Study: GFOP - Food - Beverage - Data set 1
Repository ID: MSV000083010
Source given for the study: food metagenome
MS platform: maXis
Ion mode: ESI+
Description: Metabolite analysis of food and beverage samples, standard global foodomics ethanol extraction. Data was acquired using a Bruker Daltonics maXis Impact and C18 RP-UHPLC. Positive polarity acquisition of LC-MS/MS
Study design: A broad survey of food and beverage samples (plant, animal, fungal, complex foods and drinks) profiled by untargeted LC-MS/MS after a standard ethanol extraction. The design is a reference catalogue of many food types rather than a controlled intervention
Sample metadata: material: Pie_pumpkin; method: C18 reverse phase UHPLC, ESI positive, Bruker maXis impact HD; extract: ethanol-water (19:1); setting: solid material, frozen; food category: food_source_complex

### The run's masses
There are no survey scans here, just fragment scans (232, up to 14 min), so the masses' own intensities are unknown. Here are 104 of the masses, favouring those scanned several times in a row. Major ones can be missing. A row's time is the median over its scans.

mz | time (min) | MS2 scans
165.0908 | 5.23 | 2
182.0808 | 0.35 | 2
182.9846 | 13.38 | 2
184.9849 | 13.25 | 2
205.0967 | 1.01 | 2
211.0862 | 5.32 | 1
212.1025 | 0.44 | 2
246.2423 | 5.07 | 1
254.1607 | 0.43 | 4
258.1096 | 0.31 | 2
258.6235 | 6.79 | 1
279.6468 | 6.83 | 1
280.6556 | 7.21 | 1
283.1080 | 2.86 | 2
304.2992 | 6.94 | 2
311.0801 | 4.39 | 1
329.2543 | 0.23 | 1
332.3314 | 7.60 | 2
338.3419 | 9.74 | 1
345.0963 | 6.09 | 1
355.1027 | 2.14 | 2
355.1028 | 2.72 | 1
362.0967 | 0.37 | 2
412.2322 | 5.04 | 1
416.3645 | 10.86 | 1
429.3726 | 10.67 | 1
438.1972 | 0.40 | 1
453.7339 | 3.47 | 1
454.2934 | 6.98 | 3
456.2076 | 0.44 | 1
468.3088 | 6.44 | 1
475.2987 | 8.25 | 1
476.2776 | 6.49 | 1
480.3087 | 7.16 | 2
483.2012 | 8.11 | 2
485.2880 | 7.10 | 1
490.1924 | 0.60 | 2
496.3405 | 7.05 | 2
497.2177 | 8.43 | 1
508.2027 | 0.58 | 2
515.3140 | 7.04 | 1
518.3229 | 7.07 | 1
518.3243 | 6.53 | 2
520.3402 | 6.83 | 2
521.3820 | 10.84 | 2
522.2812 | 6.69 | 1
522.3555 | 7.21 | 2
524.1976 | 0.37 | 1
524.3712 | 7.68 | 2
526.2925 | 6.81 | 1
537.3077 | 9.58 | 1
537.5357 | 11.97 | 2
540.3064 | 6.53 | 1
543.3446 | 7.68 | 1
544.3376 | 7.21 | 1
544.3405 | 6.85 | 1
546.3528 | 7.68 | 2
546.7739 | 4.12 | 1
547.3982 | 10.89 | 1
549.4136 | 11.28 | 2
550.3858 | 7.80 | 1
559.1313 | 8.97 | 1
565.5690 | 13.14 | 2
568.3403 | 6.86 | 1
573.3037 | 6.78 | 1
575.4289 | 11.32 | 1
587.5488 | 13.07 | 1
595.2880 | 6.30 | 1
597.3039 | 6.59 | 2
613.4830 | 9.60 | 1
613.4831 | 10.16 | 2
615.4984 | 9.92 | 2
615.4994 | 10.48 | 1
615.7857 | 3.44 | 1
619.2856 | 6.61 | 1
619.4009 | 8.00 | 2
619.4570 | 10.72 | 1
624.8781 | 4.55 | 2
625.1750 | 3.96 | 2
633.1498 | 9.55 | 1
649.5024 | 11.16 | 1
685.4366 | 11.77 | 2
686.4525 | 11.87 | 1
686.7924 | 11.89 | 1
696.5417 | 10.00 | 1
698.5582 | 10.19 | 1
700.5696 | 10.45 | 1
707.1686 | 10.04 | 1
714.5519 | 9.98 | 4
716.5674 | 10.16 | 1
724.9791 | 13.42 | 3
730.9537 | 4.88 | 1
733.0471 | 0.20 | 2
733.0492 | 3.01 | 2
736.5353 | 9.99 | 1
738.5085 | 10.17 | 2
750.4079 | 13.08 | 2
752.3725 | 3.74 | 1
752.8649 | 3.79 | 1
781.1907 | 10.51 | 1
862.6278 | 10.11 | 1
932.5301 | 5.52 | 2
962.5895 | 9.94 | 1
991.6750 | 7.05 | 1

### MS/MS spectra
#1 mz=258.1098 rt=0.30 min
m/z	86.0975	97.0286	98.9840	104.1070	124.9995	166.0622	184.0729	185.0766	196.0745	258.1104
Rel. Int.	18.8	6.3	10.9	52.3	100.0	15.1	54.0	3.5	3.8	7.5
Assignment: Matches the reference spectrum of Glycero-3-phosphocholine. Formula C8H20NO6P, ion [M+H]+, structure C[N+](C)(C)CCOP(=O)([O-])OCC(O)CO. (Glycerophospholipids).
Peak assignments: 98.9840: H4O4P+; 104.1070: C5H14NO+ choline; 124.9995: C2H6O4P+; 166.0622: C5H13NO3P+ (piece *P(=O)([O-])OCC[N+](C)(C)C); 184.0729: C5H15NO4P+ phosphocholine head group; 258.1104: C8H21NO6P+ precursor

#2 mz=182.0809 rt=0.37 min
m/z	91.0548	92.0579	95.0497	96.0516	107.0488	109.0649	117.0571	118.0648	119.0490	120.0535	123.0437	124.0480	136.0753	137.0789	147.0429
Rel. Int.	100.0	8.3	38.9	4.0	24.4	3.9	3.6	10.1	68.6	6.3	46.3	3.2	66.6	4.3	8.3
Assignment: [M+H]+ of Tyrosine (C9H11NO3); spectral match. NC(Cc1ccc(O)cc1)C(=O)O. Compound class: Organic acids and derivatives > Carboxylic acids and derivatives.
Peak assignments: 91.0548: C7H7+ benzyl/tropylium; 95.0497: C6H7O+ (piece *c1ccc(O)cc1); 107.0488: C7H7O+ hydroxybenzyl; 109.0649: C7H9O+ (piece *Cc1ccc(O)cc1); 118.0648: C8H8N+ (loss of CH2O2 + H2O); 119.0490: C8H7O+ (loss of CH5NO2); 123.0437: C7H7O2+ (loss of C2H5NO); 136.0753: C8H10NO+ tyrosine immonium

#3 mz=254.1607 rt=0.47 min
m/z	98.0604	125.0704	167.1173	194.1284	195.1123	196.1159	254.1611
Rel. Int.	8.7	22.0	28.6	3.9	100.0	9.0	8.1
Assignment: Tentatively Verpacamide A, NC(N)=NCCCC1NC(=O)C2CCCN2C1=O or a related isomer (C11H19N5O2, [M+H]+). Estimated probability 0.68. Likely class: Carboxylic acids and derivatives.
Peak assignments: 98.0604: C5H8NO+; 125.0704: C6H9N2O+; 167.1173: C9H15N2O+ (loss of C2H5N3O); 195.1123: C10H15N2O2+ (loss of CH5N3); 254.1611: C11H20N5O2+ precursor

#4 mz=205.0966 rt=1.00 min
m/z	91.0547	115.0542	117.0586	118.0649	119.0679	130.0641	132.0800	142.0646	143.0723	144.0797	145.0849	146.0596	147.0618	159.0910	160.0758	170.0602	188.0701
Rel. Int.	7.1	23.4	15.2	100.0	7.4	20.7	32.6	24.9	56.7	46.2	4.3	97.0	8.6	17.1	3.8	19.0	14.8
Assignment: C11H12N2O2, seen as [M+H]+. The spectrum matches Tryptophan, NC(Cc1c[nH]c2ccccc12)C(=O)O (MSI level 2). Compound class: Organoheterocyclic compounds / Indoles and derivatives.
Peak assignments: 91.0547: C7H7+; 115.0542: C9H7+ (loss of C2H6N2O2); 118.0649: C8H8N+ (piece *c1c[nH]c2ccccc12); 130.0641: C9H8N+ indolylmethyl (quinolinium); 132.0800: C9H10N+ (piece *Cc1c[nH]c2ccccc12); 142.0646: C10H8N+ (loss of CH5NO2); 143.0723: C10H9N+•; 146.0596: C9H8NO+ (loss of C2H5NO); 159.0910: C10H11N2+ tryptophan immonium; 170.0602: C11H8NO+ (loss of H2O + NH3); 188.0701: C11H10NO2+ (loss of NH3)

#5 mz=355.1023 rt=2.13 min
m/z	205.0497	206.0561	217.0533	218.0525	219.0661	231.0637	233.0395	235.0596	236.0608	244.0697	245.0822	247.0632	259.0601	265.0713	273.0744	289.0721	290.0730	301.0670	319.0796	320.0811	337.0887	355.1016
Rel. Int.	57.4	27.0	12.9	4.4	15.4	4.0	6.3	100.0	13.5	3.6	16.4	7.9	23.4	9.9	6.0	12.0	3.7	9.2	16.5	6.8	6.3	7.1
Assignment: Tentatively Biflorin, Cc1cc(=O)c2c(O)c(C3OC(CO)C(O)C(O)C3O)c(O)cc2o1 or a related isomer (C16H18O9, [M+H]+). Estimated probability 0.52.
Possible structures for C16H18O9 [M+H]+ (probability): Biflorin, Cc1cc(=O)c2c(O)c(C3OC(CO)C(O)C(O)C3O)c(O)cc2o1 (24%); Isobiflorin, Cc1cc(=O)c2c(O)cc(O)c(C3OC(CO)C(O)C(O)C3O)c2o1 (21%); not listed (55%)
Peak assignments: 205.0497: C11H9O4+; 206.0561: C11H10O4+•; 219.0661: C12H11O4+; 235.0596: C12H11O5+; 245.0822: C14H13O4+; 259.0601: C14H11O5+; 265.0713: C13H13O6+ (loss of C3H6O3); 273.0744: C15H13O5+; 289.0721: C15H13O6+; 319.0796: C16H15O7+ (loss of 2 H2O); 355.1016: C16H19O9+ precursor

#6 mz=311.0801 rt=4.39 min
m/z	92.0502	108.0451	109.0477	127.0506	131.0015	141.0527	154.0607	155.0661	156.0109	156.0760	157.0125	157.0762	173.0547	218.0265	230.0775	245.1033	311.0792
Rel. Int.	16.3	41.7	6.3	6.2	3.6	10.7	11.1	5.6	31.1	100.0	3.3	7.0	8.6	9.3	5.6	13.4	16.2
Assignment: Likely Sulfadimethoxine, COc1cc(NS(=O)(=O)c2ccc(N)cc2)nc(OC)n1 (C12H14N4O4S, [M+H]+). Estimated probability 0.78. Likely class: Benzene and substituted derivatives.
Possible structures for C12H14N4O4S [M+H]+ (probability): Sulfadimethoxine, COc1cc(NS(=O)(=O)c2ccc(N)cc2)nc(OC)n1 (78%); sulphamoprine, COc1cc(OC)nc(NS(=O)(=O)c2ccc(N)cc2)n1 (9%); Sulfadoxine, COc1ncnc(NS(=O)(=O)c2ccc(N)cc2)c1OC (5%); not listed (8%)
Peak assignments: 92.0502: C6H6N+ (piece *c1ccc(N)cc1); 108.0451: C6H6NO+; 127.0506: C5H7N2O2+; 141.0527: C5H7N3O2+•; 154.0607: C6H8N3O2+ (piece *Nc1cc(OC)nc(OC)n1); 156.0109: C6H6NO2S+ (piece *S(=O)(=O)c1ccc(N)cc1); 156.0760: C6H10N3O2+ (piece *Nc1cc(OC)nc(OC)n1); 157.0762: C10H9N2+; 173.0547: C6H9N2O4+; 218.0265: C11H8NO2S+ (loss of CH7N3O2); 245.1033: C12H13N4O2+ (loss of H2O2S); 311.0792: C12H15N4O4S+ precursor

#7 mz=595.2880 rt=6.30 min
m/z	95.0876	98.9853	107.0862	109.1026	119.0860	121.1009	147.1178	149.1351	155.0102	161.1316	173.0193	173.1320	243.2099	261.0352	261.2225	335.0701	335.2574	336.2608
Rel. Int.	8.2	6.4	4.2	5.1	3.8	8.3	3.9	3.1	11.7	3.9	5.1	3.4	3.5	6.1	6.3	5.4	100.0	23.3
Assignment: Likely the lipid LPI 18:3 (C27H47O12P, [M+H]+). Estimated probability 0.78.
Peak assignments: 107.0862: C8H11+; 121.1009: C9H13+; 155.0102: C3H8O5P+; 261.2225: C18H29O+; 335.2574: C21H35O3+

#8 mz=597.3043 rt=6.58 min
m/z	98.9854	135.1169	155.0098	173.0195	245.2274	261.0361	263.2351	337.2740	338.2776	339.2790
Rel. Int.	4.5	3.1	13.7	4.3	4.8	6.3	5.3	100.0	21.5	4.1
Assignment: Tentatively the lipid LPI 18:2 (C27H49O12P, [M+H]+). Estimated probability 0.67.
Peak assignments: 155.0098: C3H8O5P+; 245.2274: C18H29+; 261.0361: C6H14O9P+; 337.2740: C21H37O3+

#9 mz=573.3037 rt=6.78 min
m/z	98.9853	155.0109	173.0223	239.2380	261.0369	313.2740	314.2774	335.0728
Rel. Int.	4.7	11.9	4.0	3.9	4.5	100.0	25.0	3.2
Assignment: Likely the lipid LPI 16:0 (C25H49O12P, [M+H]+). Estimated probability 0.90.
Peak assignments: 155.0109: C3H8O5P+; 261.0369: C6H14O9P+; 313.2740: C19H37O3+

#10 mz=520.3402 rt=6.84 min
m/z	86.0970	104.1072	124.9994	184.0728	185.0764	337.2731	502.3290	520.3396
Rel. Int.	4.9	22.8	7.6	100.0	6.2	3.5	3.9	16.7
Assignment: [M+H]+ of LPC 18:2, C26H50NO7P (rule-based lipid annotation). The chain is known only by its carbons and double bonds.
Peak assignments: 86.0970: C5H12N+; 104.1072: C5H14NO+; 124.9994: C2H6O4P+; 184.0728: C5H15NO4P+; 520.3396: C26H51NO7P+ precursor

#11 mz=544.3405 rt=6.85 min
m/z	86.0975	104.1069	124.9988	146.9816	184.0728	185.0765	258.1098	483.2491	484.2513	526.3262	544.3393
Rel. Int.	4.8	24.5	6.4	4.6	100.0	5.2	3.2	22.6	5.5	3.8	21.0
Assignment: Likely the lipid LPC 20:4 (C28H50NO7P, [M+H]+). Estimated probability 0.73.
Peak assignments: 104.1069: C5H14NO+; 124.9988: C2H6O4P+; 184.0728: C5H15NO4P+; 544.3393: C28H51NO7P+ precursor

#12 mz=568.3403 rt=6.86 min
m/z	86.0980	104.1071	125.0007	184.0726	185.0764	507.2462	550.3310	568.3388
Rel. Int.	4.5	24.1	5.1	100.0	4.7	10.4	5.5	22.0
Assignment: Level 3: LPC 22:6 | C30H50NO7P | [M+H]+.
Peak assignments: 104.1071: C5H14NO+; 125.0007: C2H6O4P+; 184.0726: C5H15NO4P+; 550.3310: C30H49NO6P+ (loss of H2O); 568.3388: C30H51NO7P+ precursor

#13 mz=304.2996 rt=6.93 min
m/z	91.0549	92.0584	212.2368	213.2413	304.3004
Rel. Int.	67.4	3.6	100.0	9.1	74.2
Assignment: [M]+ of C21H38N: Benzododecinium, CCCCCCCCCCCC[N+](C)(C)Cc1ccccc1, or an isomer much like it. Estimated probability 0.97. Likely class: Benzene and substituted derivatives.
Peak assignments: 91.0549: C7H7+; 212.2368: C14H30N+ (loss of C7H8); 304.3004: C21H38N+ precursor

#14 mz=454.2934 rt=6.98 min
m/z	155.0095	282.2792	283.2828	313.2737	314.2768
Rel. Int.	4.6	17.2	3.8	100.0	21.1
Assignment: [M+H]+ of LPE 16:0, C21H44NO7P (rule-based lipid annotation).
Peak assignments: 155.0095: C3H8O5P+; 282.2792: C18H36NO+; 313.2737: C19H37O3+

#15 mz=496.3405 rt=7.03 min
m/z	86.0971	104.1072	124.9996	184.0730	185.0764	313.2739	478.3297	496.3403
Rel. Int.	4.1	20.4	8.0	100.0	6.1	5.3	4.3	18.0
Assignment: Lipid: LPC 16:0 (C24H50NO7P, [M+H]+).
Peak assignments: 86.0971: C5H12N+; 104.1072: C5H14NO+; 124.9996: C2H6O4P+; 184.0730: C5H15NO4P+; 313.2739: C19H37O3+; 478.3297: C24H49NO6P+ (loss of H2O); 496.3403: C24H51NO7P+ precursor

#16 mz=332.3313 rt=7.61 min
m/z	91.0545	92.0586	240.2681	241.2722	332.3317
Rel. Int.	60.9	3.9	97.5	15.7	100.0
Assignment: [M]+ of C23H42N: Benzyl-dimethyl-tetradecylammonium, CCCCCCCCCCCCCC[N+](C)(C)Cc1ccccc1, or an isomer much like it. Estimated probability 0.97. Likely class: Benzene and substituted derivatives.
Peak assignments: 91.0545: C7H7+; 240.2681: C16H34N+ (loss of C7H8); 332.3317: C23H42N+ precursor

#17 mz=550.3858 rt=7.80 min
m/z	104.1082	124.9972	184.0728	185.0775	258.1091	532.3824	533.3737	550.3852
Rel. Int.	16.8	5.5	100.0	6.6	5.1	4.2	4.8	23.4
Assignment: Level 3: LPC 20:1 | C28H56NO7P | [M+H]+. The chain is known only by its carbons and double bonds.
Peak assignments: 184.0728: C5H15NO4P+; 258.1091: C8H21NO6P+; 550.3852: C28H57NO7P+ precursor

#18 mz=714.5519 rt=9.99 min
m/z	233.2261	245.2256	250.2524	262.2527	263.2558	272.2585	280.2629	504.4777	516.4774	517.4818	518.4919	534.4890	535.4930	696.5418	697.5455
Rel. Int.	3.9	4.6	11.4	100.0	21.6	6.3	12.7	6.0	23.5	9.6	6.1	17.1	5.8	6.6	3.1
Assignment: Tentatively the lipid HexCer 34:2;O3 (C40H75NO9, [M+H]+). Estimated probability 0.53.
Peak assignments: 245.2256: C18H29+; 250.2524: C17H32N+; 262.2527: C18H32N+; 272.2585: C16H34NO2+; 280.2629: C18H34NO+; 504.4777: C33H62NO2+; 516.4774: C34H62NO2+; 518.4919: C34H64NO2+; 534.4890: C34H64NO3+; 696.5418: C40H74NO8+ (loss of H2O)

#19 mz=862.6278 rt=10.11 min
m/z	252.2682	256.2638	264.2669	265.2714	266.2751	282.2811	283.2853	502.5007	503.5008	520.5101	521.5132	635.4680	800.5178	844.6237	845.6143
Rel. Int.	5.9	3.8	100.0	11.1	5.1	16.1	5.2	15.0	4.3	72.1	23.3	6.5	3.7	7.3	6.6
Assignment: [M+H]+ of Hex2Cer 18:1;O2/16:0, C46H87NO13; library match, given at the level the spectrum supports. Double-bond positions are not determined. Belongs to dihexosylceramide.
Peak assignments: 252.2682: C17H34N+; 256.2638: C16H34NO+; 264.2669: C18H34N+; 502.5007: C34H64NO+; 520.5101: C34H66NO2+

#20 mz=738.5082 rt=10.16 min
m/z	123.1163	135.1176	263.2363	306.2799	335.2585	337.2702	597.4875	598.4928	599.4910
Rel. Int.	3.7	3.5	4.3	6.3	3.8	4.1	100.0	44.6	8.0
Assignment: Fragments are those of a phosphatidylethanolamine. Mass fits PE 36:5, C41H72NO8P, as [M+H]+. Sum composition; the individual chains are not resolved.
Peak assignments: 263.2363: C18H31O+; 306.2799: C20H36NO+; 597.4875: C39H65O4+

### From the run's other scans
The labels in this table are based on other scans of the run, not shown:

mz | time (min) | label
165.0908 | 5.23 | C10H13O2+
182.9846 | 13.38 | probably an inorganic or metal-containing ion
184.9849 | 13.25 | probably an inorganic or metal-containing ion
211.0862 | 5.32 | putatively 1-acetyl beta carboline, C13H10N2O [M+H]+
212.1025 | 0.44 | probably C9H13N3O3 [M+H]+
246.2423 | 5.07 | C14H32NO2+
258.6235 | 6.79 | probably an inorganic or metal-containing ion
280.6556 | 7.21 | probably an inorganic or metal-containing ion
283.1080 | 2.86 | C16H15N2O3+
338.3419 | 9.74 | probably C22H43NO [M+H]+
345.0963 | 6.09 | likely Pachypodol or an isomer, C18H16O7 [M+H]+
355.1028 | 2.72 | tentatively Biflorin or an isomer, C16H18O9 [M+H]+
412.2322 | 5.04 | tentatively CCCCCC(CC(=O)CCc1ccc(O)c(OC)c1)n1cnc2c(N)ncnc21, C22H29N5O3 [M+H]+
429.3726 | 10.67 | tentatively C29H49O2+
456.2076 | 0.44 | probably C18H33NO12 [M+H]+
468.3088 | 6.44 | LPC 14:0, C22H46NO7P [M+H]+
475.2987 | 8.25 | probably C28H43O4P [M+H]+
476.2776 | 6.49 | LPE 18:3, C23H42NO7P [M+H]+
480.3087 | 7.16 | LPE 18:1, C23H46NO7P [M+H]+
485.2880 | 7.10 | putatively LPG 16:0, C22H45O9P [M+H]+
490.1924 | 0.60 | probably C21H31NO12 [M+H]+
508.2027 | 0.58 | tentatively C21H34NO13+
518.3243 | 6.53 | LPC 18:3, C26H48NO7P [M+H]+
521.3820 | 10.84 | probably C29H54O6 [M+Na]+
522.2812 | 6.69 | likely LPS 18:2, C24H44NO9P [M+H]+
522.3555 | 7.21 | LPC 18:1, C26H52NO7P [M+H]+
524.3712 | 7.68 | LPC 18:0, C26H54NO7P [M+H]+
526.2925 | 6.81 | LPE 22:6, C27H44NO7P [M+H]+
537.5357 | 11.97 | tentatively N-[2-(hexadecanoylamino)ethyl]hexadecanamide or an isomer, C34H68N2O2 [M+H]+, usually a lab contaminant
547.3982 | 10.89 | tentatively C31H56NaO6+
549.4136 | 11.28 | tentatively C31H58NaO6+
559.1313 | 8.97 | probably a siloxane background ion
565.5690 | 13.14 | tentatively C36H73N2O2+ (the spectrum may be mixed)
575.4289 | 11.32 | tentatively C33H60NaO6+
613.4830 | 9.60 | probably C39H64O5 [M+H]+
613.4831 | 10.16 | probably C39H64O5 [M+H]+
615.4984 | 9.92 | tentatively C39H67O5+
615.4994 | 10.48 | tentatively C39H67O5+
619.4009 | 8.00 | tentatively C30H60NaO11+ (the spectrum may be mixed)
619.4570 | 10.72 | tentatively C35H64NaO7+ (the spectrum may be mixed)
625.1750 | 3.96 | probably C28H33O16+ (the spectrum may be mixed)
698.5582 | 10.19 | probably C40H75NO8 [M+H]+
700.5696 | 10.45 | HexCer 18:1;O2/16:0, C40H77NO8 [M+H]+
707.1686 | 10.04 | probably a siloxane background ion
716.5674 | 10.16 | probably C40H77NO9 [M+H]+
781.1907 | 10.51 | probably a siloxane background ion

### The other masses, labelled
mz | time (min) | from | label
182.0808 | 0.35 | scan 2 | putatively Tyrosine, C9H11NO3 [M+H]+
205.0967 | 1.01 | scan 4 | putatively Tryptophan, C11H12N2O2 [M+H]+
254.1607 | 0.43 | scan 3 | tentatively Verpacamide A or an isomer, C11H19N5O2 [M+H]+
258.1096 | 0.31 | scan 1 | putatively Glycero-3-phosphocholine, C8H20NO6P [M+H]+
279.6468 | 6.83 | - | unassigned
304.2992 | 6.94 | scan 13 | Benzododecinium or an isomer, C21H38N [M]+, usually a lab contaminant
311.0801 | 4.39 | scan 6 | likely Sulfadimethoxine, C12H14N4O4S [M+H]+, often an added standard
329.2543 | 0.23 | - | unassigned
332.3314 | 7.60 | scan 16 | Benzyl-dimethyl-tetradecylammonium or an isomer, C23H42N [M]+, usually a lab contaminant
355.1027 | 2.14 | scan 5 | tentatively Biflorin or an isomer, C16H18O9 [M+H]+
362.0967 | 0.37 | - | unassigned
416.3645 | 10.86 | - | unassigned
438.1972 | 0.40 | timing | probably [M+H-H2O]+ of the molecule that gives 456.2076 (C18H33NO12)
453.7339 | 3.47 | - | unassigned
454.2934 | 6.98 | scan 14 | LPE 16:0, C21H44NO7P [M+H]+
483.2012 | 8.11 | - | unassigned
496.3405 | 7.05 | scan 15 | LPC 16:0, C24H50NO7P [M+H]+
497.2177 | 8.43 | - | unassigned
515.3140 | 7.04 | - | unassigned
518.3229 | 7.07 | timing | probably [M+Na]+ of the molecule that gives 496.3405 (LPC 16:0)
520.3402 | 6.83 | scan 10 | LPC 18:2, C26H50NO7P [M+H]+
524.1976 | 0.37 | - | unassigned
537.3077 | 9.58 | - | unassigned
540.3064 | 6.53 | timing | probably [M+Na]+ of the molecule that gives 518.3243 (LPC 18:3)
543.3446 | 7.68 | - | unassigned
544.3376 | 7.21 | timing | probably [M+Na]+ of the molecule that gives 522.3555 (LPC 18:1)
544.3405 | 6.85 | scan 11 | likely LPC 20:4, C28H50NO7P [M+H]+
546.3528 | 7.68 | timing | probably [M+Na]+ of the molecule that gives 524.3712 (LPC 18:0)
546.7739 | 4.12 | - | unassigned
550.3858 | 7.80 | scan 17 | LPC 20:1, C28H56NO7P [M+H]+
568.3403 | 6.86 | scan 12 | LPC 22:6, C30H50NO7P [M+H]+
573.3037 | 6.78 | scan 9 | likely LPI 16:0, C25H49O12P [M+H]+
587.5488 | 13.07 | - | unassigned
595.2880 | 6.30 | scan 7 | likely LPI 18:3, C27H47O12P [M+H]+
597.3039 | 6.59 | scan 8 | tentatively LPI 18:2, C27H49O12P [M+H]+
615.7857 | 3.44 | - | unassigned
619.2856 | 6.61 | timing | probably [M+Na]+ of the molecule that gives 597.3039 (tentatively LPI 18:2)
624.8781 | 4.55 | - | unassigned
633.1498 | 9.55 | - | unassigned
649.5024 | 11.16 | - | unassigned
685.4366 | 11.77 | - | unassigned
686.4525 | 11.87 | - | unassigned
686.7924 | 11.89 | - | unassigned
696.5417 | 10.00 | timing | probably [M+H-H2O]+ of the molecule that gives 714.5519 (tentatively HexCer 34:2;O3)
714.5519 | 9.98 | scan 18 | tentatively HexCer 34:2;O3, C40H75NO9 [M+H]+
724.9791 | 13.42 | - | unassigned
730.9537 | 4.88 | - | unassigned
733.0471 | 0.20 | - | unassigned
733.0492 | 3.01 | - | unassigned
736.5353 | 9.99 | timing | probably [M+Na]+ of the molecule that gives 714.5519 (tentatively HexCer 34:2;O3)
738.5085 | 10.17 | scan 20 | PE 36:5, C41H72NO8P [M+H]+
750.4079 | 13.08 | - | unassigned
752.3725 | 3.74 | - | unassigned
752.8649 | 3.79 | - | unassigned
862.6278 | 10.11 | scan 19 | putatively Hex2Cer 18:1;O2/16:0, C46H87NO13 [M+H]+
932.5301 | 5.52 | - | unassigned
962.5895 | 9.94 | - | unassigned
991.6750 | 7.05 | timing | probably [2M+H]+ of the molecule that gives 496.3405 (LPC 16:0)

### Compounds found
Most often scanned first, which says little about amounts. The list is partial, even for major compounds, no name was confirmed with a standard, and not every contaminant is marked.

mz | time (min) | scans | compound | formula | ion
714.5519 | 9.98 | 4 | tentatively HexCer 34:2;O3 | C40H75NO9 | [M+H]+
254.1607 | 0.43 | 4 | tentatively Verpacamide A or an isomer | C11H19N5O2 | [M+H]+
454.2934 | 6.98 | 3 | LPE 16:0 | C21H44NO7P | [M+H]+
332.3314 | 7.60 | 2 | Benzyl-dimethyl-tetradecylammonium or an isomer, usually a lab contaminant | C23H42N | [M]+
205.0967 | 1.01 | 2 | putatively Tryptophan | C11H12N2O2 | [M+H]+
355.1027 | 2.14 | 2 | tentatively Biflorin or an isomer | C16H18O9 | [M+H]+
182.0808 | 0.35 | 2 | putatively Tyrosine | C9H11NO3 | [M+H]+
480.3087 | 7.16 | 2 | LPE 18:1 | C23H46NO7P | [M+H]+
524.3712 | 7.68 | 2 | LPC 18:0 | C26H54NO7P | [M+H]+
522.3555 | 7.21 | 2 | LPC 18:1 | C26H52NO7P | [M+H]+
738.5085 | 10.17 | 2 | PE 36:5 | C41H72NO8P | [M+H]+
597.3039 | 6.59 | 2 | tentatively LPI 18:2 | C27H49O12P | [M+H]+
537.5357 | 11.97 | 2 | tentatively N-[2-(hexadecanoylamino)ethyl]hexadecanamide or an isomer, usually a lab contaminant | C34H68N2O2 | [M+H]+
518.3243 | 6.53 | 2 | LPC 18:3 | C26H48NO7P | [M+H]+
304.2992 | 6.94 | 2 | Benzododecinium or an isomer, usually a lab contaminant | C21H38N | [M]+
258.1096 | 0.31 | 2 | putatively Glycero-3-phosphocholine | C8H20NO6P | [M+H]+
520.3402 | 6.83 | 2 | LPC 18:2 | C26H50NO7P | [M+H]+
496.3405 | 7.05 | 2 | LPC 16:0 | C24H50NO7P | [M+H]+
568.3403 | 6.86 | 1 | LPC 22:6 | C30H50NO7P | [M+H]+
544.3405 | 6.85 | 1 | likely LPC 20:4 | C28H50NO7P | [M+H]+
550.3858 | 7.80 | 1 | LPC 20:1 | C28H56NO7P | [M+H]+
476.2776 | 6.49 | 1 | LPE 18:3 | C23H42NO7P | [M+H]+
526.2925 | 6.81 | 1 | LPE 22:6 | C27H44NO7P | [M+H]+
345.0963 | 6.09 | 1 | likely Pachypodol or an isomer | C18H16O7 | [M+H]+
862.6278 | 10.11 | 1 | putatively Hex2Cer 18:1;O2/16:0 | C46H87NO13 | [M+H]+
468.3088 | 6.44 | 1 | LPC 14:0 | C22H46NO7P | [M+H]+
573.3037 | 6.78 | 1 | likely LPI 16:0 | C25H49O12P | [M+H]+
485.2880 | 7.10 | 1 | putatively LPG 16:0 | C22H45O9P | [M+H]+
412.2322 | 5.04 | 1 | tentatively CCCCCC(CC(=O)CCc1ccc(O)c(OC)c1)n1cnc2c(N)ncnc21 | C22H29N5O3 | [M+H]+
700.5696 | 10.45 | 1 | HexCer 18:1;O2/16:0 | C40H77NO8 | [M+H]+
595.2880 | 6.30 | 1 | likely LPI 18:3 | C27H47O12P | [M+H]+
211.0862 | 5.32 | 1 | putatively 1-acetyl beta carboline | C13H10N2O | [M+H]+
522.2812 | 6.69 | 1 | likely LPS 18:2 | C24H44NO9P | [M+H]+
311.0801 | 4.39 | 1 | likely Sulfadimethoxine, often an added standard | C12H14N4O4S | [M+H]+